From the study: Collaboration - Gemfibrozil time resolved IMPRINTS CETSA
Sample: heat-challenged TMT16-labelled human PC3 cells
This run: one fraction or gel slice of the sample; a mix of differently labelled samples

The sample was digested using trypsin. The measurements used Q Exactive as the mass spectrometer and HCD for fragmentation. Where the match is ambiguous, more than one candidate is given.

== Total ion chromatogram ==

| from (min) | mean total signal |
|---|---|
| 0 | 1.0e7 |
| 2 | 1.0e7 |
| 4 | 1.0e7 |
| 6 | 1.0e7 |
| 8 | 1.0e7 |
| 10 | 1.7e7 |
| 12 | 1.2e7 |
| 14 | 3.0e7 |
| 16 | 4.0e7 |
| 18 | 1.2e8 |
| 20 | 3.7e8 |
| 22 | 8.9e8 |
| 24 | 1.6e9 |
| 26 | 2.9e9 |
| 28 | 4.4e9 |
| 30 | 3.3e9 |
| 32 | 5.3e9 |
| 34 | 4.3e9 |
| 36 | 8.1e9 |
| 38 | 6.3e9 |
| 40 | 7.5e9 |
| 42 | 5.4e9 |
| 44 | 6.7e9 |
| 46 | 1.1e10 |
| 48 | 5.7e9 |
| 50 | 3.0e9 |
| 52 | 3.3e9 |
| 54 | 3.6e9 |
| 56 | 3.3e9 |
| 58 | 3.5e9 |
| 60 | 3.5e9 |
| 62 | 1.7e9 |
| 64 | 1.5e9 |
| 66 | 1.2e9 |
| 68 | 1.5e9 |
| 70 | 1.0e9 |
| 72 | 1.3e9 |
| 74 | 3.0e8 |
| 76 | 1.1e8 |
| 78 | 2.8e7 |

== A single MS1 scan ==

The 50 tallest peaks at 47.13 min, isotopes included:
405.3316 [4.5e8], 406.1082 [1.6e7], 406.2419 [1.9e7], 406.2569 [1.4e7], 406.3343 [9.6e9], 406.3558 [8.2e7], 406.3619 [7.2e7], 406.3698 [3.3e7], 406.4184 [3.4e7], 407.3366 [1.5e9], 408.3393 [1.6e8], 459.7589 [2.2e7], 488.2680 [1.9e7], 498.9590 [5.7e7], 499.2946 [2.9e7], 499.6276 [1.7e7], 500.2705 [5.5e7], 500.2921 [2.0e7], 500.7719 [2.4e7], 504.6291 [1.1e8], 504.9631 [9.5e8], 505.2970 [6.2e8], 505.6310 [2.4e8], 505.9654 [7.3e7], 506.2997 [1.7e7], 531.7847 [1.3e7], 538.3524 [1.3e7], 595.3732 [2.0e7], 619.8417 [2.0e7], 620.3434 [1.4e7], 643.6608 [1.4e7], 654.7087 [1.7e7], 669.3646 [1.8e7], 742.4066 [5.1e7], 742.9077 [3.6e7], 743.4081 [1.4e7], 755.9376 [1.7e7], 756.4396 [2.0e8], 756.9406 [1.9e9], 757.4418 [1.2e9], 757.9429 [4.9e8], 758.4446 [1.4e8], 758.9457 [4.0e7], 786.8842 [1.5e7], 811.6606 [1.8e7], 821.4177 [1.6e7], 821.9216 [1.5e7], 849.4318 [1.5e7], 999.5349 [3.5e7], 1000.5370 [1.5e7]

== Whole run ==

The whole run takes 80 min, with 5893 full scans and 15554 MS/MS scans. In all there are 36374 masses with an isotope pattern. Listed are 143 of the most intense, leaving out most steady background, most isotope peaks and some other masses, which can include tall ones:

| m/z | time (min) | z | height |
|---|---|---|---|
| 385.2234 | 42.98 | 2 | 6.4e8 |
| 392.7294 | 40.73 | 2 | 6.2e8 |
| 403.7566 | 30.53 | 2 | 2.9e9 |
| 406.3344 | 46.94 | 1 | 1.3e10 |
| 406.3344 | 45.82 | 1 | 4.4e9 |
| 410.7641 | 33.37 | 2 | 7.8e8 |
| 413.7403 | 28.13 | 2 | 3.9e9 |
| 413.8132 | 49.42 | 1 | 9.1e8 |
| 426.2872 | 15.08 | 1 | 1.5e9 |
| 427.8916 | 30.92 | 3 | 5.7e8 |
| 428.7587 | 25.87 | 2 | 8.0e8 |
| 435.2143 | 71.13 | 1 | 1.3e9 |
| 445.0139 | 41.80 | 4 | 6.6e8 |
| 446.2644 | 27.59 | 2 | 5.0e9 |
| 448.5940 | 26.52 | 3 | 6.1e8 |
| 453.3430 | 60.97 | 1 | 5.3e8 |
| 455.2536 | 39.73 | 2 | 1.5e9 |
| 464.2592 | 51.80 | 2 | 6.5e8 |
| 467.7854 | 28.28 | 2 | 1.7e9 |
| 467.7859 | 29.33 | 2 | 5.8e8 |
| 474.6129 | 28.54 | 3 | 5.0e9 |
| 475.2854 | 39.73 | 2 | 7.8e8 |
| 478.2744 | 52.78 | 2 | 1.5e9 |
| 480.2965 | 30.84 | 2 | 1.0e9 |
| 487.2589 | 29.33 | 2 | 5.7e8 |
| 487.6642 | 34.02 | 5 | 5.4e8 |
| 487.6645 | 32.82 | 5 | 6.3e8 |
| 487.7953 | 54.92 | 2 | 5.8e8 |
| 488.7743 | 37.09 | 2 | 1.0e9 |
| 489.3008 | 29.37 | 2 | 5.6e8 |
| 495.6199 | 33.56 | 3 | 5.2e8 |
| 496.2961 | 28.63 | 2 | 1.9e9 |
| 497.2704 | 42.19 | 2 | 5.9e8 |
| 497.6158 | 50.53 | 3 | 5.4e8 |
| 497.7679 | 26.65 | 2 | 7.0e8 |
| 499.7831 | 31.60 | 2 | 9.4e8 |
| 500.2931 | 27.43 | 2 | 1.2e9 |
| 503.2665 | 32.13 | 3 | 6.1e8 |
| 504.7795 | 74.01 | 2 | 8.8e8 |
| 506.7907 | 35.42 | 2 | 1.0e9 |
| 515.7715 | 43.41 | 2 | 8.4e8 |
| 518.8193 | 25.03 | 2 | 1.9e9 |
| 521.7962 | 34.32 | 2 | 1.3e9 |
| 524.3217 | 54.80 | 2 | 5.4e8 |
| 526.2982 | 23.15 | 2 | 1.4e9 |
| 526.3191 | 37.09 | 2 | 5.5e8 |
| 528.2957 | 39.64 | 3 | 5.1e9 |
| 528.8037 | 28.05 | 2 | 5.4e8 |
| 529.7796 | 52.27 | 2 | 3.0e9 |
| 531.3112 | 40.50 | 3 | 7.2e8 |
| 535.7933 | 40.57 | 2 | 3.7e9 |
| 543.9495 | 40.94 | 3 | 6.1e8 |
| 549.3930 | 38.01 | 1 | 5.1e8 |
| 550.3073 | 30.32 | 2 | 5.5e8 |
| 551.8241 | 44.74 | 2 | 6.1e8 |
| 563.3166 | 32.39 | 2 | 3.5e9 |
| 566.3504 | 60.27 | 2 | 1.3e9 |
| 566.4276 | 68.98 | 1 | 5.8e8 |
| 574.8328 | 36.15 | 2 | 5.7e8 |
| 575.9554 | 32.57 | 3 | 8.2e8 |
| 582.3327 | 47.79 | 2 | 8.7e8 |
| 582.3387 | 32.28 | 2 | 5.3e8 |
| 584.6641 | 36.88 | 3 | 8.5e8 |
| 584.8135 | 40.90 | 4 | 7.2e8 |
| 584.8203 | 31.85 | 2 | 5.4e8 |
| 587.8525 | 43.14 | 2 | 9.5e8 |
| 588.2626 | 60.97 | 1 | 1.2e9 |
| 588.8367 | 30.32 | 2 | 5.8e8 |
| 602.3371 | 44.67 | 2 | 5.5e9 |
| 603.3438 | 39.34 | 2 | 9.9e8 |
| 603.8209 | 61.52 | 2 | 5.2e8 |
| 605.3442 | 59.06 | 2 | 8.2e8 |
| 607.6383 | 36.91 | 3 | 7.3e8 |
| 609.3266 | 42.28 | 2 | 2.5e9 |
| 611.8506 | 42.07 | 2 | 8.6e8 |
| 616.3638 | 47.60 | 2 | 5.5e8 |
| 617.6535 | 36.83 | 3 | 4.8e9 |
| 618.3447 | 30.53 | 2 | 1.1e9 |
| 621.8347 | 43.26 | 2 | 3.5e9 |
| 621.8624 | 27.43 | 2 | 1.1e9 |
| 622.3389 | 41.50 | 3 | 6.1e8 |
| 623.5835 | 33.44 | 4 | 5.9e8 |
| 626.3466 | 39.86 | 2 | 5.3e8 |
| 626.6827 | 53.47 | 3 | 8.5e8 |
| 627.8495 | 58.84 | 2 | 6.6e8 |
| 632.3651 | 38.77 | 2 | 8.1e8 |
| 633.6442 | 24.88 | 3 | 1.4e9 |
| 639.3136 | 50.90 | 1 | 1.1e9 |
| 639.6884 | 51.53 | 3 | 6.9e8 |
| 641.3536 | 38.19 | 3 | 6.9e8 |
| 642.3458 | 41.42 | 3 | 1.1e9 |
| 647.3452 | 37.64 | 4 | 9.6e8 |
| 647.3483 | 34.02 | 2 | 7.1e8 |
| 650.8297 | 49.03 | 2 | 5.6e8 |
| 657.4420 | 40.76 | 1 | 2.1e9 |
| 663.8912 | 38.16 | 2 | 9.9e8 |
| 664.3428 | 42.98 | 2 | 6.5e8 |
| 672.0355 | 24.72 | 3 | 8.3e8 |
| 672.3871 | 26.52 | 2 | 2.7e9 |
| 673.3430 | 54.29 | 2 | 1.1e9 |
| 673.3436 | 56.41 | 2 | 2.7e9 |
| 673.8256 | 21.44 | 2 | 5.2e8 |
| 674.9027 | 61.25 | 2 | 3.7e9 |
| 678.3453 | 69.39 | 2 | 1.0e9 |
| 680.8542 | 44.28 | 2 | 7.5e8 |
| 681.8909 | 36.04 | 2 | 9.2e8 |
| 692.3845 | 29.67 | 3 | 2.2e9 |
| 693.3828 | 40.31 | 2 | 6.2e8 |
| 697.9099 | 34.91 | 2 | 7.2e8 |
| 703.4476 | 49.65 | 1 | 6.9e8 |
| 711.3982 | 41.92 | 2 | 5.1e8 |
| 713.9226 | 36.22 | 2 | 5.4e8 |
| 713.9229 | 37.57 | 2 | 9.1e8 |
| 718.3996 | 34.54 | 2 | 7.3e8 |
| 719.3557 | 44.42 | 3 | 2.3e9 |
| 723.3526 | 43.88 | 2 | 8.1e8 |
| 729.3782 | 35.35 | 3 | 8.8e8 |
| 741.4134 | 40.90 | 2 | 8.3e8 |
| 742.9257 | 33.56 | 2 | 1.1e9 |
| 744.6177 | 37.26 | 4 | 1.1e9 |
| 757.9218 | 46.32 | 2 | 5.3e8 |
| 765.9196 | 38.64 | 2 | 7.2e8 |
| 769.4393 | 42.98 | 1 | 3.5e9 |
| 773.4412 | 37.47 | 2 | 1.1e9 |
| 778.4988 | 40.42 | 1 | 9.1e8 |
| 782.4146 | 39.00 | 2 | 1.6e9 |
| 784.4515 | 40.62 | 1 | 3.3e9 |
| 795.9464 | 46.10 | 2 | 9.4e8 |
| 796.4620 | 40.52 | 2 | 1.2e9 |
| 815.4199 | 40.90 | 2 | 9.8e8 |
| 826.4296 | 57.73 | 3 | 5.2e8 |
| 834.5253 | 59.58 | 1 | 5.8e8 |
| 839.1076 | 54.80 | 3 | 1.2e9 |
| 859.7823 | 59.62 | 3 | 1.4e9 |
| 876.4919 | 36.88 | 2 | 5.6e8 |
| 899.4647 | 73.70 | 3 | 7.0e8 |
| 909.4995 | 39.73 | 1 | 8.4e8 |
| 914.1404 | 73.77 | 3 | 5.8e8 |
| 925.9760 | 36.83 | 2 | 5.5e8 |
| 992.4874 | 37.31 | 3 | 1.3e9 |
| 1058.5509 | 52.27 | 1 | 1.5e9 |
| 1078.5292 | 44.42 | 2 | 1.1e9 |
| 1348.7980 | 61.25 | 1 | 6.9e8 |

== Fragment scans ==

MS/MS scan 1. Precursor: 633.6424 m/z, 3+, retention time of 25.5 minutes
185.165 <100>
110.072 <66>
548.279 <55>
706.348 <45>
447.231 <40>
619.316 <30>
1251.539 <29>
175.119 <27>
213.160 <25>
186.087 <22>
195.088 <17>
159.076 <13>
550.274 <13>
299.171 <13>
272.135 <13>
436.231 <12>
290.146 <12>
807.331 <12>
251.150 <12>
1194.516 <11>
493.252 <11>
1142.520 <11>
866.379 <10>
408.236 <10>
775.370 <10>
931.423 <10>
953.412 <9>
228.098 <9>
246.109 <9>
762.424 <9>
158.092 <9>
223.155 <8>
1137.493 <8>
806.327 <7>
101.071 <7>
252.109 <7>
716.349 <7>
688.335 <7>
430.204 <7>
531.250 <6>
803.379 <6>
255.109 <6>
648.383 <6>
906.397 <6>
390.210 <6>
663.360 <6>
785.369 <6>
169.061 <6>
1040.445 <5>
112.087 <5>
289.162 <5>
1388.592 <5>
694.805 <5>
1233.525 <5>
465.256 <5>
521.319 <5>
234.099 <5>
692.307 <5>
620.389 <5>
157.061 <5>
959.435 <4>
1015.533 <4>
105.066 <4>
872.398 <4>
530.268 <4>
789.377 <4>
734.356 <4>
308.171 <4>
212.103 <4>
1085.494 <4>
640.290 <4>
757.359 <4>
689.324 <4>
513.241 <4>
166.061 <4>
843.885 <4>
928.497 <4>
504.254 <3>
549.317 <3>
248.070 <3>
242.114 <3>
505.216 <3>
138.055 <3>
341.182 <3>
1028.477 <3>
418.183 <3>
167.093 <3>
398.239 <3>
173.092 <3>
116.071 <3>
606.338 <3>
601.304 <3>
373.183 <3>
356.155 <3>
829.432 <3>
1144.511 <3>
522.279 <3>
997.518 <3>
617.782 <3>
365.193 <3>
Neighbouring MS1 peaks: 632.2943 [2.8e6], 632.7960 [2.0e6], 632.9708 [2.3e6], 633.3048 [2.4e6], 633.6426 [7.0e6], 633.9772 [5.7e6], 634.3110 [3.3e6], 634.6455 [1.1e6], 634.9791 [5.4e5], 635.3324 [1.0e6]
Assignment: VLGQLHGGPSSC[Carbamidomethyl]SATGTNR, probability 0.99
Protein: Protease 1 (P15636, Achromobacter lyticus), a common contaminant
Peak annotations: 101.07 -> Q immonium | 110.07 -> H immonium | 112.09 -> R-NH3 immonium | 158.09 -> y1-NH3 | 159.08 -> int(SA) | 167.09 -> int(HG-CO) | 173.09 -> int(AT) | 175.12 -> y1 | 185.17 -> a2 | 186.09 -> int(GQ) | 195.09 -> int(HG) | 212.10 -> int(GGP) | 213.16 -> b2 | 223.16 -> int(LH-CO) | 242.11 -> int(GPS) | 248.07 -> int(SC[Carbamidomethyl]) | 251.15 -> int(LH) | 252.11 -> int(HGG) | 272.14 -> y2-NH3 | 289.16 -> y2 | 299.17 -> int(LGQ) | 308.17 -> int(LHG) | 365.19 -> int(LHGG) | 373.18 -> y3-NH3 | 390.21 -> y3 | 398.24 -> b4 | 430.20 -> y4-NH3 | 436.23 -> int(GQLH) | 447.23 -> y4 | 530.27 -> y5-H2O | 531.25 -> y5-NH3 | 548.28 -> y5 | 601.30 -> y6-H2O | 619.32 -> y6 | 620.39 -> a6 | 648.38 -> b6 | 688.34 -> y7-H2O | 689.32 -> y7-NH3 | 694.81 -> y14++ | 706.35 -> y7 | 762.42 -> b8 | 843.89 -> y17++ | 866.38 -> y8 | 928.50 -> b10-H2O | 953.41 -> y9 | 1015.53 -> b11-H2O | 1040.45 -> y10 | 1137.49 -> y11 | 1194.52 -> y12 | 1233.53 -> y13-H2O | 1251.54 -> y13 | 1388.59 -> y14

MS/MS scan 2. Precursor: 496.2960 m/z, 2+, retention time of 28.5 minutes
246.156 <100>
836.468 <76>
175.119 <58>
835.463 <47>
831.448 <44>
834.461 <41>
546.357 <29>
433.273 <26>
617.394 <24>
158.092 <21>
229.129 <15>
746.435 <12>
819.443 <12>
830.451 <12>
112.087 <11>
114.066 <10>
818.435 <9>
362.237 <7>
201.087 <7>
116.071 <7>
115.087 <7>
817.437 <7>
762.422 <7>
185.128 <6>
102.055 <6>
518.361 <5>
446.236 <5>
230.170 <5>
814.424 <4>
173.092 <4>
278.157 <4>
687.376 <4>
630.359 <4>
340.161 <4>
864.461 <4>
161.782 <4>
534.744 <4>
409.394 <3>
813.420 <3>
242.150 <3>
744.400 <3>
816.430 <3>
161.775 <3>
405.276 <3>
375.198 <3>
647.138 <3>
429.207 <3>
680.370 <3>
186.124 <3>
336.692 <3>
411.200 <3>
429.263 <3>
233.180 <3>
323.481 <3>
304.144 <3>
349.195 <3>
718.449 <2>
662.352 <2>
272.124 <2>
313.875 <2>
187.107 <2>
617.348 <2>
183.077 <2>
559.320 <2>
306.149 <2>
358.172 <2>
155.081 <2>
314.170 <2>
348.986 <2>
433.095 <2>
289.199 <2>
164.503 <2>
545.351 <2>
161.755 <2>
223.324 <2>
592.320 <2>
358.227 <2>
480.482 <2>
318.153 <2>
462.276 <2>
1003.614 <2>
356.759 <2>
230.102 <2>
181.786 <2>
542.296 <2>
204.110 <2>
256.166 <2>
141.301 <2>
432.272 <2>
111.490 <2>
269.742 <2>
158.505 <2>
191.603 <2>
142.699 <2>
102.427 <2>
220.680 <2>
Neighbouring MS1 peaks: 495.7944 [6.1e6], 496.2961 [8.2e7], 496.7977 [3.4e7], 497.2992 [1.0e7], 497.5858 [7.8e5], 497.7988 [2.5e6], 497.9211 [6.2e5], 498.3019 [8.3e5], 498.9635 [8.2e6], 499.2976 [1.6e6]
Assignment: [TMTpro]-GALAEAR, probability 0.99
Protein: Vinculin (VCL, P18206)
Peak annotations: 102.06 -> E immonium | 112.09 -> R-NH3 immonium | 158.09 -> y1-NH3 | 173.09 -> int(AE-CO) | 175.12 -> y1 | 183.08 -> int(AE-H2O) | 185.13 -> int(AL) | 201.09 -> int(AE) | 229.13 -> y2-NH3 | 246.16 -> y2 | 256.17 -> int(ALA) | 272.12 -> int(AEA) | 314.17 -> int(LAE) | 358.17 -> y3-NH3 | 362.24 -> b1 | 375.20 -> y3 | 405.28 -> a2 | 429.21 -> y4-NH3 | 433.27 -> b2 | 446.24 -> y4 | 518.36 -> a3 | 542.30 -> y5-NH3 | 546.36 -> b3 | 559.32 -> y5 | 617.39 -> b4 | 630.36 -> y6 | 746.44 -> b5

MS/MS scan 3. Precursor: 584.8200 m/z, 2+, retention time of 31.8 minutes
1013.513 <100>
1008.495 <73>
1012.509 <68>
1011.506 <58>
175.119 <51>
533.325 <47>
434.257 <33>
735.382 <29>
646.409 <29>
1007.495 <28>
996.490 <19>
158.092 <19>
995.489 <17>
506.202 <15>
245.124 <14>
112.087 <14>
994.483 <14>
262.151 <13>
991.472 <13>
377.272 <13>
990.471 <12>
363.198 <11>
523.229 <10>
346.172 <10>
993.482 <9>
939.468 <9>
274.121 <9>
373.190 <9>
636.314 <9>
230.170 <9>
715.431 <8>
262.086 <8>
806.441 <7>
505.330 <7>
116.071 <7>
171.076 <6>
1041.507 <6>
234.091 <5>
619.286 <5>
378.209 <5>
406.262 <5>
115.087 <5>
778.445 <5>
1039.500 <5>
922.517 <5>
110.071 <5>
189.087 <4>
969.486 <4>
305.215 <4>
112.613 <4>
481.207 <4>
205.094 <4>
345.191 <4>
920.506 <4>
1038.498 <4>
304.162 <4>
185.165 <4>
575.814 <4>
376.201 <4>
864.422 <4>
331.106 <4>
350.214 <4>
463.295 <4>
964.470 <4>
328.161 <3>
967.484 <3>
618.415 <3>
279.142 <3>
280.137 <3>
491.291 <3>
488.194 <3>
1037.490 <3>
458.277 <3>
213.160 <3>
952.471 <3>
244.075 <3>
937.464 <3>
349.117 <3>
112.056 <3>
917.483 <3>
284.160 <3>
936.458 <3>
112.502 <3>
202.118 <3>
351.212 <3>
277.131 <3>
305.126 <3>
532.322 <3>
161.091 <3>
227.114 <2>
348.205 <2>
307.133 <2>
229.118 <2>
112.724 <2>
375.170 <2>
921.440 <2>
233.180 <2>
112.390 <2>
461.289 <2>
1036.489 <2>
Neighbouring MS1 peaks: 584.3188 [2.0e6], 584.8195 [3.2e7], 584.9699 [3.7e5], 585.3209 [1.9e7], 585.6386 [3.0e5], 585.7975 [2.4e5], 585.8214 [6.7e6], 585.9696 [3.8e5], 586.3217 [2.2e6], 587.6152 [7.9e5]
Assignment: [TMTpro]-EVIC[Carbamidomethyl]TSR, probability 0.99
Protein: U6 snRNA-associated Sm-like protein LSm4 (LSM4, Q9Y4Z0)
Peak annotations: 112.09 -> R-NH3 immonium | 158.09 -> y1-NH3 | 175.12 -> y1 | 245.12 -> y2-NH3 | 262.15 -> y2 | 305.22 -> intact tag | 331.11 -> int(C[Carbamidomethyl]TS-H2O) | 345.19 -> y3-H2O | 346.17 -> y3-NH3 | 349.12 -> int(C[Carbamidomethyl]TS) | 363.20 -> y3 | 373.19 -> int(VIC[Carbamidomethyl]) | 375.17 -> int(IC[Carbamidomethyl]T) | 406.26 -> a1 | 434.26 -> b1 | 505.33 -> a2 | 506.20 -> y4-NH3 | 523.23 -> y4 | 533.33 -> b2 | 575.81 -> p-H2O++ | 618.42 -> a3 | 619.29 -> y5-NH3 | 636.31 -> y5 | 646.41 -> b3 | 735.38 -> y6 | 778.45 -> a4 | 806.44 -> b4

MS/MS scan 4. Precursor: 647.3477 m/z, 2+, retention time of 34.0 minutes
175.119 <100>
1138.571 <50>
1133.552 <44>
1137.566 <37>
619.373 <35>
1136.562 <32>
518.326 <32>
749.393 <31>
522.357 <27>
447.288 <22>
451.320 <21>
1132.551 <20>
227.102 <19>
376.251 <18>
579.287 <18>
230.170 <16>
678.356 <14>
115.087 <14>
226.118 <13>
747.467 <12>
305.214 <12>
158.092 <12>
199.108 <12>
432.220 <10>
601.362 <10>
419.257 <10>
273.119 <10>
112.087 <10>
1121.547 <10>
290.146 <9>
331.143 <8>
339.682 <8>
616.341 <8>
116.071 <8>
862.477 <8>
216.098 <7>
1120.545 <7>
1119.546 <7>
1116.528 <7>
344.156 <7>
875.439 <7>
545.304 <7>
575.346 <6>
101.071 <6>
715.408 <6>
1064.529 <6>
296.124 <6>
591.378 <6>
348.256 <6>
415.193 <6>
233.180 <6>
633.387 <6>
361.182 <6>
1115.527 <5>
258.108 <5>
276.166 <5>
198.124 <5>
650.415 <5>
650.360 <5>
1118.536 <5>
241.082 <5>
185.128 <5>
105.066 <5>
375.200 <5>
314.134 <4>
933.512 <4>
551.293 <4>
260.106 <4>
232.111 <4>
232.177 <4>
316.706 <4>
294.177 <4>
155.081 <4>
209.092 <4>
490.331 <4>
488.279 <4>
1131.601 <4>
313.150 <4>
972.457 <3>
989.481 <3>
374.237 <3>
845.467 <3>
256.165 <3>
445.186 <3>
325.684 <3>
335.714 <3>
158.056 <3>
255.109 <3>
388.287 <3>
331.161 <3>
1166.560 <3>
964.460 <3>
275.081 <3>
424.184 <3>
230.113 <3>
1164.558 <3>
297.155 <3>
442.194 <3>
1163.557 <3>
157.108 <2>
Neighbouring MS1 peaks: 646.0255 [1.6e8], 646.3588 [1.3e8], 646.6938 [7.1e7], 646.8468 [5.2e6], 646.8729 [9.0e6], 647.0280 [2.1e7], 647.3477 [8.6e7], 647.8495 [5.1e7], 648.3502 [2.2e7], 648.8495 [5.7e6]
Assignment: [TMTpro]-NC[Carbamidomethyl]VAIAADR, probability 0.99
Protein: Proteasome subunit beta type-3 (PSMB3, P49720)
Peak annotations: 112.09 -> R-NH3 immonium | 157.11 -> y1-H2O | 158.09 -> y1-NH3 | 175.12 -> y1 | 256.17 -> int(AIA) | 258.11 -> int(AAD) | 273.12 -> y2-NH3 | 290.15 -> y2 | 305.21 -> intact tag | 331.14 -> int(C[Carbamidomethyl]VA) | 344.16 -> y3-NH3 | 361.18 -> y3 | 415.19 -> y4-NH3 | 419.26 -> b1 | 432.22 -> y4 | 545.30 -> y5 | 551.29 -> a2 | 579.29 -> b2 | 616.34 -> y6 | 650.36 -> a3 | 678.36 -> b3 | 715.41 -> y7 | 749.39 -> b4 | 862.48 -> b5 | 875.44 -> y8 | 933.51 -> b6
Likely co-fragmented peptide: [TMTpro]-AAATPESQEPQAK[TMTpro], 3+, precursor 646.03. Ions: 447.29 -> b2 | 451.32 -> y1 | 518.33 -> b3 | 522.36 -> y2 | 619.37 -> b4 | 650.42 -> y3 | 747.47 -> y4 | 845.47 -> b6

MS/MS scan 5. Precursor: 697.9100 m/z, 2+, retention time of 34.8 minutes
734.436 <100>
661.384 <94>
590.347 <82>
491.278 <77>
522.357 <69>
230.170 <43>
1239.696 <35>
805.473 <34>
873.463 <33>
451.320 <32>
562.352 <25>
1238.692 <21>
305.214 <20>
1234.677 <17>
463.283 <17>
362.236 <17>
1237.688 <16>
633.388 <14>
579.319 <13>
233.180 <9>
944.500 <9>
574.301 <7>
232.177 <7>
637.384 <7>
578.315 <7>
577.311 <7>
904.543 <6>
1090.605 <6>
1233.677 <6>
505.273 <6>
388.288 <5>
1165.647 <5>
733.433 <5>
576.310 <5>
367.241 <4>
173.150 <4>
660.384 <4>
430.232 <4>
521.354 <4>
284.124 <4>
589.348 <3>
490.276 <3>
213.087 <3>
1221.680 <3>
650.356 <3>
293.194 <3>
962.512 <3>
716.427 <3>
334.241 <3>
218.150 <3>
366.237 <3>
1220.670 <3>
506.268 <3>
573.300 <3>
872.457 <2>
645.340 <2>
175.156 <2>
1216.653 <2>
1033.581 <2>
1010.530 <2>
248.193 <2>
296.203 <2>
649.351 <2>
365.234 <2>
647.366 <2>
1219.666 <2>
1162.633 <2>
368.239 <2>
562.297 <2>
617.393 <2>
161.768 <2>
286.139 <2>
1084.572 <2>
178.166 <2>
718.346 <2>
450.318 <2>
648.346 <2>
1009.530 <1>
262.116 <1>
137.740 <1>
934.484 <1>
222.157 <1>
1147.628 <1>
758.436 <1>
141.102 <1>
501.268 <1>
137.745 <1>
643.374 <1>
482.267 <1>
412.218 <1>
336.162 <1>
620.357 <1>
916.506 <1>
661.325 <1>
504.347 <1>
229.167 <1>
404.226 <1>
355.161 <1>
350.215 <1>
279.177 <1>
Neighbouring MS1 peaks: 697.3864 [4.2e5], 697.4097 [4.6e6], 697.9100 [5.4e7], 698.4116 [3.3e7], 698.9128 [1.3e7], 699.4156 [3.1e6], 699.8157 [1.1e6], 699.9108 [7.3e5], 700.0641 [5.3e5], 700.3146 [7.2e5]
Assignment: [TMTpro]-GEVAPDAK[TMTpro], probability 0.99
Protein: Galectin-1 (LGALS1, P09382)
Peak annotations: 213.09 -> int(PD) | 284.12 -> int(APD) | 305.21 -> intact tag | 334.24 -> a1 | 355.16 -> int(APDA) | 362.24 -> b1 | 451.32 -> y1 | 463.28 -> a2 | 491.28 -> b2 | 504.35 -> y2-H2O | 522.36 -> y2 | 562.35 -> a3 | 590.35 -> b3 | 620.36 -> y3-NH3 | 633.39 -> a4 | 637.38 -> y3 | 643.37 -> b4-H2O | 661.38 -> b4 | 716.43 -> y4-H2O | 734.44 -> y4 | 758.44 -> b5 | 805.47 -> y5 | 873.46 -> b6 | 904.54 -> y6 | 916.51 -> a7 | 944.50 -> b7 | 1033.58 -> y7

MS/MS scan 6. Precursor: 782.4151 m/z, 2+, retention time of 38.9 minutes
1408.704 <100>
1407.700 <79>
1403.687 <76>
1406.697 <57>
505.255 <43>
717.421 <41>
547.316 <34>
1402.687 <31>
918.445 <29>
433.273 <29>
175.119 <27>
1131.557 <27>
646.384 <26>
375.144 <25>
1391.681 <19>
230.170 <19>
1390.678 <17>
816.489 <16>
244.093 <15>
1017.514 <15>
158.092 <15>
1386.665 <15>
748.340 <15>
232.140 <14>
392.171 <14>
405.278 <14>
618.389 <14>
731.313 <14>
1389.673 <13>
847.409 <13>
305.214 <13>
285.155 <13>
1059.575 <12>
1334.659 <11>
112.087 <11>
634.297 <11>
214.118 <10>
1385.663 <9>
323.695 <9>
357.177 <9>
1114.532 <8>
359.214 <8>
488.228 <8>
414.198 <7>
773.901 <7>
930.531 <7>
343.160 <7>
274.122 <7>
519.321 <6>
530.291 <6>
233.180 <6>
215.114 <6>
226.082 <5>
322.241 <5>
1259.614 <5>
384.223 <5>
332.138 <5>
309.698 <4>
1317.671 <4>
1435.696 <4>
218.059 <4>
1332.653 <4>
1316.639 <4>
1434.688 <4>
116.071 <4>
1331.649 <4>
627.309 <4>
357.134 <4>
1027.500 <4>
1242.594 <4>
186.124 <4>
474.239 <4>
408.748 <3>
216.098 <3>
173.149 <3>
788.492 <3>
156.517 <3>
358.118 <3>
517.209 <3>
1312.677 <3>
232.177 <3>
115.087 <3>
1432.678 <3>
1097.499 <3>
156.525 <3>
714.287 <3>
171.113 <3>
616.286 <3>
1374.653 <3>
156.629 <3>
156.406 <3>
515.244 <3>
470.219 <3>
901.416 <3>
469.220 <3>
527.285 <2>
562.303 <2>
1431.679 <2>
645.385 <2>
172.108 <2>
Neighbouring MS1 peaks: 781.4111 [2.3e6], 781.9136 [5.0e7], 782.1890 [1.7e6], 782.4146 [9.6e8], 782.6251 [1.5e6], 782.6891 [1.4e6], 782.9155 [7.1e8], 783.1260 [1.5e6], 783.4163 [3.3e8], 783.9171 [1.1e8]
Assignment: [TMTpro]-QNVAVNELC[Carbamidomethyl]GR, probability 0.99
Protein: Zyxin (ZYX, Q15942)
Peak annotations: 112.09 -> R-NH3 immonium | 158.09 -> y1-NH3 | 171.11 -> int(VA) | 175.12 -> y1 | 186.12 -> int(NV-CO) | 214.12 -> int(NV) | 215.11 -> y2-NH3 | 216.10 -> int(NE-CO) | 218.06 -> int(C[Carbamidomethyl]G) | 226.08 -> int(NE-H2O) | 232.14 -> y2 | 244.09 -> int(NE) | 274.12 -> int(LC[Carbamidomethyl]) | 285.16 -> int(NVA) | 305.21 -> intact tag | 343.16 -> int(VNE) | 357.18 -> int(NEL) | 375.14 -> y3-NH3 | 384.22 -> int(NVAV) | 392.17 -> y3 | 405.28 -> a1 | 414.20 -> int(AVNE) | 433.27 -> b1 | 488.23 -> y4-NH3 | 505.26 -> y4 | 517.21 -> int(NELC[Carbamidomethyl]) | 519.32 -> a2 | 530.29 -> b2-NH3 | 547.32 -> b2 | 616.29 -> y5-H2O | 618.39 -> a3 | 634.30 -> y5 | 646.38 -> b3 | 717.42 -> b4 | 731.31 -> y6-NH3 | 748.34 -> y6 | 773.90 -> p-NH3++ | 788.49 -> a5 | 816.49 -> b5 | 847.41 -> y7 | 901.42 -> y8-NH3 | 918.45 -> y8 | 930.53 -> b6 | 1017.51 -> y9 | 1059.58 -> b7 | 1114.53 -> y10-NH3 | 1131.56 -> y10

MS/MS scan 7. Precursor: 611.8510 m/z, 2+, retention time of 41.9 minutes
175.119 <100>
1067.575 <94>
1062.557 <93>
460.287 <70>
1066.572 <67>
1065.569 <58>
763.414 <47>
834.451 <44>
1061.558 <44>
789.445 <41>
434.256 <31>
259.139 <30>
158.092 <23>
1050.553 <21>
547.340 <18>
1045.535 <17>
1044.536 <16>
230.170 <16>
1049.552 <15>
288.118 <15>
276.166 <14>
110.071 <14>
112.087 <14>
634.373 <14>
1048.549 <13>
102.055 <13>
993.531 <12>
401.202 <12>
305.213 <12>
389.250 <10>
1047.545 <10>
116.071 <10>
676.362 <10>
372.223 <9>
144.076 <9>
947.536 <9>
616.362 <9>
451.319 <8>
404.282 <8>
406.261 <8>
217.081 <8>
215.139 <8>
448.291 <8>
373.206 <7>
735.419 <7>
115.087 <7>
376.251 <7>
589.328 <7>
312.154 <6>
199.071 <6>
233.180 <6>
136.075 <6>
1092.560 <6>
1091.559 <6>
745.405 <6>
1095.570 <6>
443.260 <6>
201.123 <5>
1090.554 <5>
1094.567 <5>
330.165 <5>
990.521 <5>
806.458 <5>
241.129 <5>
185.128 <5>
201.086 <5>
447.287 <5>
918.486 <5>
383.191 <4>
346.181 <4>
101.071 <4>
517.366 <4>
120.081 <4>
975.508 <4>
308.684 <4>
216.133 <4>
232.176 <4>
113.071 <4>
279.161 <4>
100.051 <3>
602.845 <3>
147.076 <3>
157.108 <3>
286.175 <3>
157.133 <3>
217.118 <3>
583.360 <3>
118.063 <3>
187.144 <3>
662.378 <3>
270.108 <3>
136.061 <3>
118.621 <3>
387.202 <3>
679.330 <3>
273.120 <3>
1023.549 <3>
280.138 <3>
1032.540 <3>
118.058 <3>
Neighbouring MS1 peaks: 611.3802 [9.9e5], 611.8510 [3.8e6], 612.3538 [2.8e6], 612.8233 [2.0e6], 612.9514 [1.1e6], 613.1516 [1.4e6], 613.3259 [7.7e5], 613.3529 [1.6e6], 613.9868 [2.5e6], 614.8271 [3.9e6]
Assignment: [TMTpro]-ELSEALTR, probability 0.99
Protein: Glycine--tRNA ligase (GARS1, P41250)
Peak annotations: 102.06 -> E immonium | 112.09 -> R-NH3 immonium | 157.11 -> y1-H2O | 158.09 -> y1-NH3 | 175.12 -> y1 | 259.14 -> y2-NH3 | 270.11 -> int(SEA-H2O) | 276.17 -> y2 | 286.18 -> int(ALT) | 288.12 -> int(SEA) | 305.21 -> intact tag | 312.15 -> int(LSE-H2O) | 330.17 -> int(LSE) | 372.22 -> y3-NH3 | 389.25 -> y3 | 401.20 -> int(LSEA) | 406.26 -> a1 | 434.26 -> b1 | 443.26 -> y4-NH3 | 460.29 -> y4 | 547.34 -> b2 | 589.33 -> y5 | 602.85 -> p-H2O++ | 616.36 -> b3-H2O | 634.37 -> b3 | 676.36 -> y6 | 735.42 -> a4 | 745.41 -> b4-H2O | 763.41 -> b4 | 789.45 -> y7 | 806.46 -> a5 | 834.45 -> b5 | 947.54 -> b6

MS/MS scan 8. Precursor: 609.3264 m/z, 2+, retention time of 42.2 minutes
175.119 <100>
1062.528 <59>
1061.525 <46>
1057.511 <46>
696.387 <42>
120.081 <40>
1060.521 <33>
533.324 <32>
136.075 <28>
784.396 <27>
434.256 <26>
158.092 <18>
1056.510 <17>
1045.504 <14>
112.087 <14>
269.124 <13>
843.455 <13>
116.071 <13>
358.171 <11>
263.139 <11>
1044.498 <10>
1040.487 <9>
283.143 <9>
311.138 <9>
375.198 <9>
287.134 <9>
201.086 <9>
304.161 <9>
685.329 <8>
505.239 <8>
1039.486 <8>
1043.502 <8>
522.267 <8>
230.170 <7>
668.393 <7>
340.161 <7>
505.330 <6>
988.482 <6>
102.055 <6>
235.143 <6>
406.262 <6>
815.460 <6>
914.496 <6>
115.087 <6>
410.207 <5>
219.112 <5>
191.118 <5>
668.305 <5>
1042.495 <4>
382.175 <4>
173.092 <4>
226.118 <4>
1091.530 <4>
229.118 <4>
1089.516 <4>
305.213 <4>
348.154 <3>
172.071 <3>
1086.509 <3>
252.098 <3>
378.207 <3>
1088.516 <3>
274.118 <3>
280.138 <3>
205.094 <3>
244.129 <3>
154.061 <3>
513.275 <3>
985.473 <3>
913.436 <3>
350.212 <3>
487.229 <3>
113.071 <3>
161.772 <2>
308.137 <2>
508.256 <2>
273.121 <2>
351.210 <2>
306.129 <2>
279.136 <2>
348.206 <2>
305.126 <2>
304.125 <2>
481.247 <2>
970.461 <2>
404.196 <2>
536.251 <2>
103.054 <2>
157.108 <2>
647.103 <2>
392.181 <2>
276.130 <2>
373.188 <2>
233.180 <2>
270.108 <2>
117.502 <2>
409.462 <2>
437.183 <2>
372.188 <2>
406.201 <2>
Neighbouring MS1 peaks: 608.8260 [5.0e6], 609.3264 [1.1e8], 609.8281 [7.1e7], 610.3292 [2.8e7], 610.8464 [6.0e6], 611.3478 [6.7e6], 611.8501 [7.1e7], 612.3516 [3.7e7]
Assignment: [TMTpro]-EVYFAER, probability 0.99
Protein: Cysteine-rich protein 1 (CRIP1, P50238)
Peak annotations: 102.06 -> E immonium | 112.09 -> R-NH3 immonium | 120.08 -> F immonium | 136.08 -> Y immonium | 157.11 -> y1-H2O | 158.09 -> y1-NH3 | 173.09 -> int(AE-CO) | 175.12 -> y1 | 191.12 -> int(FA-CO) | 201.09 -> int(AE) | 219.11 -> int(FA) | 235.14 -> int(VY-CO) | 263.14 -> int(VY) | 283.14 -> int(YF-CO) | 287.13 -> y2-NH3 | 304.16 -> y2 | 305.21 -> intact tag | 311.14 -> int(YF) | 348.15 -> int(FAE) | 358.17 -> y3-NH3 | 375.20 -> y3 | 382.18 -> int(YFA) | 406.26 -> a1 | 410.21 -> int(VYF) | 434.26 -> b1 | 481.25 -> int(VYFA) | 505.24 -> y4-NH3 | 505.33 -> a2 | 522.27 -> y4 | 533.32 -> b2 | 668.31 -> y5-NH3 | 668.39 -> a3 | 685.33 -> y5 | 696.39 -> b3 | 784.40 -> y6 | 815.46 -> a4 | 843.46 -> b4 | 914.50 -> b5

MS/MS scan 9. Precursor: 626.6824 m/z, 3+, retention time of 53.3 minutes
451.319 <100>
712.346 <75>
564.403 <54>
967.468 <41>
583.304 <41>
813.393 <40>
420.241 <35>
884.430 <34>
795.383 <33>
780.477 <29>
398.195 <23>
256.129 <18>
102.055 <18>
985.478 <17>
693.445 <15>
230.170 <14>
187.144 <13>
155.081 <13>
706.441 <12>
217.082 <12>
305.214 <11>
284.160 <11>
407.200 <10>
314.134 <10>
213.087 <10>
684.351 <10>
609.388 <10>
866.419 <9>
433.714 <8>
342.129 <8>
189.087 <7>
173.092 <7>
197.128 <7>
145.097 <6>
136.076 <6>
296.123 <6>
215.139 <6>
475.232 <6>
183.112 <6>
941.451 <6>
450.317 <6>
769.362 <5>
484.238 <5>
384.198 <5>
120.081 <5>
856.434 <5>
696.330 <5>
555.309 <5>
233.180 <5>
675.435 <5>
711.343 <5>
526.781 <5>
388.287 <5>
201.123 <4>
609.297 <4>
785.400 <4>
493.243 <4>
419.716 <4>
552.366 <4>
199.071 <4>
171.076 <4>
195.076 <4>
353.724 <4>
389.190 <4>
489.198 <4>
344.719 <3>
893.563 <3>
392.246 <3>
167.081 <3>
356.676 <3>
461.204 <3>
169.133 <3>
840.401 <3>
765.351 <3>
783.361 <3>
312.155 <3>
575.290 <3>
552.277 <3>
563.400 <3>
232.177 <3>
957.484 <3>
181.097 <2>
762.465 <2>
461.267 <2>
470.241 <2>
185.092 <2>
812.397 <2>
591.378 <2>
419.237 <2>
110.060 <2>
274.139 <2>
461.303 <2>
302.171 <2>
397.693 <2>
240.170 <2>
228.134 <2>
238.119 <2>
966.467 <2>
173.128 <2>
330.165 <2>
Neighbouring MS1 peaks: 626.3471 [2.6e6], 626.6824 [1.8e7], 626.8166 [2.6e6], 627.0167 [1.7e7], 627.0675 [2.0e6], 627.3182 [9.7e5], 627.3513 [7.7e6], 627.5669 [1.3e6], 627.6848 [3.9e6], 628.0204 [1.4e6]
Assignment: [TMTpro]-DYETATLSEIK[TMTpro], probability 0.99
Protein: Alpha-actinin-1 (ACTN1, P12814)
Peak annotations: 102.06 -> E immonium | 136.08 -> Y immonium | 145.10 -> int(TA-CO) | 155.08 -> int(TA-H2O) | 173.09 -> int(TA) | 173.13 -> int(LS-CO) | 183.11 -> int(LS-H2O) | 187.14 -> int(TL-CO) | 189.09 -> int(SE-CO) | 197.13 -> int(TL-H2O) | 199.07 -> int(SE-H2O) | 201.12 -> int(LS) | 215.14 -> int(TL) | 217.08 -> int(SE) | 256.13 -> int(TAT-H2O) | 274.14 -> int(TAT) | 284.16 -> int(TLS-H2O) | 302.17 -> int(TLS) | 305.21 -> intact tag | 312.16 -> int(LSE-H2O) | 330.17 -> int(LSE) | 392.25 -> a1 | 420.24 -> b1 | 451.32 -> y1 | 555.31 -> a2 | 564.40 -> y2 | 583.30 -> b2 | 675.44 -> y3-H2O | 684.35 -> a3 | 693.45 -> y3 | 712.35 -> b3 | 762.47 -> y4-H2O | 780.48 -> y4 | 785.40 -> a4 | 795.38 -> b4-H2O | 813.39 -> b4 | 856.43 -> a5 | 866.42 -> b5-H2O | 884.43 -> b5 | 893.56 -> y5 | 957.48 -> a6 | 967.47 -> b6-H2O | 985.48 -> b6

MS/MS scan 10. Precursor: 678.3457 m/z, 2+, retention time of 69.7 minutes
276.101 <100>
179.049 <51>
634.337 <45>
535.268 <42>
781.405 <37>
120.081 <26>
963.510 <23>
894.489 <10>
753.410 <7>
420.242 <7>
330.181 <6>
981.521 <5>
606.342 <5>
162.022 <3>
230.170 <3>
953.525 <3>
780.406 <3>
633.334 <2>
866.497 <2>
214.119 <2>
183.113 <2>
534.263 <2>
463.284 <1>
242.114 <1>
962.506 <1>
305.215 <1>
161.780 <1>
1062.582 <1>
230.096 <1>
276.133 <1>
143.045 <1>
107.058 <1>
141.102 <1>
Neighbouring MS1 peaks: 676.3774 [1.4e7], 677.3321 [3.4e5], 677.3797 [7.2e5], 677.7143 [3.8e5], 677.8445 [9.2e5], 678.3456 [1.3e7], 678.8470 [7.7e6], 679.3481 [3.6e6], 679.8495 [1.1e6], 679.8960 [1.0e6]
Assignment: [TMTpro]-DDVFLSVPC[Carbamidomethyl], probability 0.99
Protein: L-lactate dehydrogenase A chain (LDHA, P00338)
Peak annotations: 120.08 -> F immonium | 179.05 -> y1 | 276.10 -> y2 | 305.22 -> intact tag | 420.24 -> b1 | 535.27 -> b2 | 606.34 -> a3 | 634.34 -> b3 | 753.41 -> a4 | 781.41 -> b4 | 866.50 -> a5 | 894.49 -> b5 | 953.53 -> a6 | 963.51 -> b6-H2O | 981.52 -> b6 | 1062.58 -> b7-H2O

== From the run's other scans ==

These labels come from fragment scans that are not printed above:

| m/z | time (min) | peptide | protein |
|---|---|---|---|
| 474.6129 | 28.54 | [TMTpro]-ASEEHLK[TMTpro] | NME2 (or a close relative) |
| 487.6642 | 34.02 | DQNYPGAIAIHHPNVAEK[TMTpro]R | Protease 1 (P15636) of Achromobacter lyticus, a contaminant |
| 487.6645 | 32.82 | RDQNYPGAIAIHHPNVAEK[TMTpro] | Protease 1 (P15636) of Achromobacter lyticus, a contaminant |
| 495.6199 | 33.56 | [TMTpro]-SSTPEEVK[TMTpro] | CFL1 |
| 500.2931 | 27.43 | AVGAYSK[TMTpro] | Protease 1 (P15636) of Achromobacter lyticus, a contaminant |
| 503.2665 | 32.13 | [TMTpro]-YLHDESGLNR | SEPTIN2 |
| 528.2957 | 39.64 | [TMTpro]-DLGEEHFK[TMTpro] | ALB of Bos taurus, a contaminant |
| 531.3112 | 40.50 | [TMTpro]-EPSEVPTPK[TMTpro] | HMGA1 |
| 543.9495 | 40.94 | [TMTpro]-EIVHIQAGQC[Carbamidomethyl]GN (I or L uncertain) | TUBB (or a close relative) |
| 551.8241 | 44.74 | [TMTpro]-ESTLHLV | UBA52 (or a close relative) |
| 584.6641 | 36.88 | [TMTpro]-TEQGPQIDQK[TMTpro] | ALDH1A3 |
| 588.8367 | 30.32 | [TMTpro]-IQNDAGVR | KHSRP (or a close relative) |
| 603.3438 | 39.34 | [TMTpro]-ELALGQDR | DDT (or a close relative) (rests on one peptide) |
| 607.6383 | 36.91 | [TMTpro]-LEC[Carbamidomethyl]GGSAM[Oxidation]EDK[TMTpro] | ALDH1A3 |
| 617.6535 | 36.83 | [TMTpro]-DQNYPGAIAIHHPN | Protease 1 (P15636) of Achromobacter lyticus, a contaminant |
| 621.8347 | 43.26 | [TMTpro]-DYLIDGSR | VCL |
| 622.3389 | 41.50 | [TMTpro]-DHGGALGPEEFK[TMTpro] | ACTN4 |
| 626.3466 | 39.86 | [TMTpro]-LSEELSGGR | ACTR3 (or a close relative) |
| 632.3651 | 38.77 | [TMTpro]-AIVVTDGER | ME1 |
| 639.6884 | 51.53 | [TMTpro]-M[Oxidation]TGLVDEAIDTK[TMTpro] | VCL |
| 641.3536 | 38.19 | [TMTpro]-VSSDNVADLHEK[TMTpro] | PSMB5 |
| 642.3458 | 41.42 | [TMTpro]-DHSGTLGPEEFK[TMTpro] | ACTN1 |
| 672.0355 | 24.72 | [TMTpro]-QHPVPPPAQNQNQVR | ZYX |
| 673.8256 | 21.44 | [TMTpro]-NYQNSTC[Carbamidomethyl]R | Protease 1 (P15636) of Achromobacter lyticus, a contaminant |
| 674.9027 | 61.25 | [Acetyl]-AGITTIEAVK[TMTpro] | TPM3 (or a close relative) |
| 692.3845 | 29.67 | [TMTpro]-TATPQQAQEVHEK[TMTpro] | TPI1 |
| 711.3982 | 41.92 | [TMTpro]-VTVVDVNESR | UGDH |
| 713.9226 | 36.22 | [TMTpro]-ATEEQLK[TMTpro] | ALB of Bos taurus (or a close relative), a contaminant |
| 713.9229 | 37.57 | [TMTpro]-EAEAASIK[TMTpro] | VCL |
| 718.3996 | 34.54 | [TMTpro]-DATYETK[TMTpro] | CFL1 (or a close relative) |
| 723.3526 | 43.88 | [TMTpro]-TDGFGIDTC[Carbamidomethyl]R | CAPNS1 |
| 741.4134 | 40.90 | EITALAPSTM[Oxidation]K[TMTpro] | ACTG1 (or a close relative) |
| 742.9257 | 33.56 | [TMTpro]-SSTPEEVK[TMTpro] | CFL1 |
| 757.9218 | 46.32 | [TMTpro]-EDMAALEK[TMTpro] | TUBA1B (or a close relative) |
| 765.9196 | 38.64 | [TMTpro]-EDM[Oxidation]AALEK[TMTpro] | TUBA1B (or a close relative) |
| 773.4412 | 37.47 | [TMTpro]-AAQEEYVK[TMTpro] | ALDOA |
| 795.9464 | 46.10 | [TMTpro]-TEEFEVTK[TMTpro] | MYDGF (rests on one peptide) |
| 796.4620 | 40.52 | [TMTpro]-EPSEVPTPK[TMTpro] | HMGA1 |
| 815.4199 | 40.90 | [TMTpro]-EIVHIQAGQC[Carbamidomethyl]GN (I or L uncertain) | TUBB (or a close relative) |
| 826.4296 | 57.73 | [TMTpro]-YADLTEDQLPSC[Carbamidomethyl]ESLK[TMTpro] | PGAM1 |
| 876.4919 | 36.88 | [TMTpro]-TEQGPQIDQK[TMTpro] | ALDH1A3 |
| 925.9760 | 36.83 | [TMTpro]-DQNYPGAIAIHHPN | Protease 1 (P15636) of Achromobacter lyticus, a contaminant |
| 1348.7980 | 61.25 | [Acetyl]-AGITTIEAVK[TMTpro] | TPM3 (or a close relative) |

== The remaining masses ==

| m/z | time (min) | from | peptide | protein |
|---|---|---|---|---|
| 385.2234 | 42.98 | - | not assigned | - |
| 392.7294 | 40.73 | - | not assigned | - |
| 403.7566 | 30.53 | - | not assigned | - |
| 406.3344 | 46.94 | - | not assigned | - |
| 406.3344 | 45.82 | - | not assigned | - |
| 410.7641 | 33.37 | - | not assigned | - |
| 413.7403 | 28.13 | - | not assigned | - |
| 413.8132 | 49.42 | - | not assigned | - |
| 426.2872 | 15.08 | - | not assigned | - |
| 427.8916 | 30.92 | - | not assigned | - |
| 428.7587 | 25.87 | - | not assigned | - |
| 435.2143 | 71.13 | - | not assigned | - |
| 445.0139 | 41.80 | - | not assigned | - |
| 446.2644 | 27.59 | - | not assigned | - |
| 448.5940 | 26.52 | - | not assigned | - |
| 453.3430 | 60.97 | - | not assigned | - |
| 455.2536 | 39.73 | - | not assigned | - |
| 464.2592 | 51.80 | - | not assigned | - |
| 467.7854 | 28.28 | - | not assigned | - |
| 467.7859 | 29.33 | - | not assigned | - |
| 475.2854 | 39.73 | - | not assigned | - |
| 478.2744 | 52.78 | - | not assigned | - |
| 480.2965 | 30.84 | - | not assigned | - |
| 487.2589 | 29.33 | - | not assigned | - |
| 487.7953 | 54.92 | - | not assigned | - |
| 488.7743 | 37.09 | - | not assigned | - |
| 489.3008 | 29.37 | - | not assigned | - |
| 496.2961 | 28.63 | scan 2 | [TMTpro]-GALAEAR | VCL |
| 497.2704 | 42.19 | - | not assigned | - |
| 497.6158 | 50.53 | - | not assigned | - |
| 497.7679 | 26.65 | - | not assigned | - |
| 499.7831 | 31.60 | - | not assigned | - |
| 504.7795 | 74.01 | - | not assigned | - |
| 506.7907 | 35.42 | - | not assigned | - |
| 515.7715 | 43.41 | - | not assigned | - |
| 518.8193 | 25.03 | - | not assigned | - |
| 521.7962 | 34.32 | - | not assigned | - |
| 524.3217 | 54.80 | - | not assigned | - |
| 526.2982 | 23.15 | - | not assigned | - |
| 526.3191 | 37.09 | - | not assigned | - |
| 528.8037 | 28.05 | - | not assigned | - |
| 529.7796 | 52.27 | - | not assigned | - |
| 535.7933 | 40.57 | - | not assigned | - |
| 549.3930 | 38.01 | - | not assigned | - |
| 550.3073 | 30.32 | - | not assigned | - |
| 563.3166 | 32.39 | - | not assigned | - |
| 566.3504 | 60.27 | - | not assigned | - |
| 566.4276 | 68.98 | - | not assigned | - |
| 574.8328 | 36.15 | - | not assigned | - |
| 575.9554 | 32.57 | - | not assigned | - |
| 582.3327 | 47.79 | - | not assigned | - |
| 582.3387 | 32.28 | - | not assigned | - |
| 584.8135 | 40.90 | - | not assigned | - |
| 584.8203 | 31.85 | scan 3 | [TMTpro]-EVIC[Carbamidomethyl]TSR | LSM4 |
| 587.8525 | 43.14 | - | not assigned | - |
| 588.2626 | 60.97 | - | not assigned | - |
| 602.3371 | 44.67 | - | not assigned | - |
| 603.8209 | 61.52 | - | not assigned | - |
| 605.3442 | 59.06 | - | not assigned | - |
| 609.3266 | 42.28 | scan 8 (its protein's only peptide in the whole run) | [TMTpro]-EVYFAER | CRIP1 (rests on one peptide) |
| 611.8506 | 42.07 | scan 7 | [TMTpro]-ELSEALTR | GARS1 |
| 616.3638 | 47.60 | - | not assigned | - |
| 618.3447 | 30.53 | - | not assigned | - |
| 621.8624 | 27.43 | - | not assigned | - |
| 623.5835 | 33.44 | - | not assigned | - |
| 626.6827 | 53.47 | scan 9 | [TMTpro]-DYETATLSEIK[TMTpro] | ACTN1 |
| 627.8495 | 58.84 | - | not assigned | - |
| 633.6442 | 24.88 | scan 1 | VLGQLHGGPSSC[Carbamidomethyl]SATGTNR | Protease 1 (P15636) of Achromobacter lyticus, a contaminant |
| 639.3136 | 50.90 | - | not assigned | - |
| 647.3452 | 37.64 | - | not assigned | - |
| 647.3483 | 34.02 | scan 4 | [TMTpro]-NC[Carbamidomethyl]VAIAADR | PSMB3 |
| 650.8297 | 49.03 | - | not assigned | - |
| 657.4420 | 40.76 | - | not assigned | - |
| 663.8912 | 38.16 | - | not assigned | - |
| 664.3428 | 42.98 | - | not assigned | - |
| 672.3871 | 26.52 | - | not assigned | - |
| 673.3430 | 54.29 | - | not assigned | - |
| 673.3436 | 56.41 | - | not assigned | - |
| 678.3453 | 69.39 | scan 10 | [TMTpro]-DDVFLSVPC[Carbamidomethyl] | LDHA |
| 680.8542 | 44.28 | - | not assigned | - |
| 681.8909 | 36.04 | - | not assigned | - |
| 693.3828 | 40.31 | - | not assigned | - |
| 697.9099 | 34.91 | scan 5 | [TMTpro]-GEVAPDAK[TMTpro] | LGALS1 |
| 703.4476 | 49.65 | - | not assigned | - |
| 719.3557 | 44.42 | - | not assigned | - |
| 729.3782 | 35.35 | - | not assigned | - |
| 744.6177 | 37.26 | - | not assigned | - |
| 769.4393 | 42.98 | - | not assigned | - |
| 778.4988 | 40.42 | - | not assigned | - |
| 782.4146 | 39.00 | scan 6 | [TMTpro]-QNVAVNELC[Carbamidomethyl]GR | ZYX |
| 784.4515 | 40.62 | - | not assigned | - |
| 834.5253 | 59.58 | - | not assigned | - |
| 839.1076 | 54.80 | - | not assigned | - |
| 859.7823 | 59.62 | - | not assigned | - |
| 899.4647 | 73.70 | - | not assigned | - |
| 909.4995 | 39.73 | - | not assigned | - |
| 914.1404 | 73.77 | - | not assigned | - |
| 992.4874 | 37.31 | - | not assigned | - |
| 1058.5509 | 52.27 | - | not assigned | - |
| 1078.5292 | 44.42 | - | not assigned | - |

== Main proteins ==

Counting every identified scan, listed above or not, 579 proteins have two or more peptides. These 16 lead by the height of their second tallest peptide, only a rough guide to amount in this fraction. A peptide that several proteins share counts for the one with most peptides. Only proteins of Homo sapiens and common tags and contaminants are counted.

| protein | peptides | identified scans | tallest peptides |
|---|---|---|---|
| Triosephosphate isomerase (TPI1, P60174) | 8 | 22 | 4.8e9 2.2e9 1.1e8 |
| Vinculin (VCL, P18206) | 26 | 42 | 3.5e9 1.9e9 9.1e8 |
| Cystatin-B (CSTB, P04080) | 3 | 10 | 2.2e9 1.5e9 1.0e7 |
| Protease 1 (P15636, Achromobacter lyticus), a common contaminant | 19 | 47 | 4.8e9 1.4e9 1.2e9 |
| Fructose-bisphosphate aldolase A (ALDOA, P04075) | 20 | 43 | 1.9e9 1.1e9 4.9e8 |
| Alpha-actinin-1 (ACTN1, P12814) | 13 | 36 | 1.3e9 1.1e9 8.5e8 |
| Actin, cytoplasmic 2 (ACTG1, P63261) (or a close relative) | 20 | 46 | 1.2e9 8.3e8 4.5e8 |
| Zyxin (ZYX, Q15942) | 8 | 13 | 1.6e9 8.3e8 7.0e7 |
| Cofilin-1 (CFL1, P23528) | 9 | 13 | 1.1e9 7.3e8 2.8e8 |
| Retinaldehyde dehydrogenase 3 (ALDH1A3, P47895) | 5 | 8 | 8.5e8 7.3e8 8.5e7 |
| Albumin (ALB, P02769, Bos taurus), a common contaminant | 11 | 22 | 5.1e9 5.4e8 4.0e8 |
| 60 kDa heat shock protein, mitochondrial (HSPD1, P10809) | 8 | 12 | 1.1e9 4.5e8 2.2e8 |
| Adapter SH3BGRL (SH3BGRL, O75368) | 3 | 5 | 3.5e8 3.4e8 2.0e7 |
| Actin-related protein 3 (ACTR3, P61158) | 3 | 6 | 5.3e8 3.2e8 4.6e7 |
| Neuroblast differentiation-associated protein AHNAK (AHNAK, Q09666) | 23 | 38 | 4.3e8 3.1e8 3.0e8 |
| Alpha-enolase (ENO1, P06733) | 13 | 18 | 2.3e9 3.0e8 1.8e8 |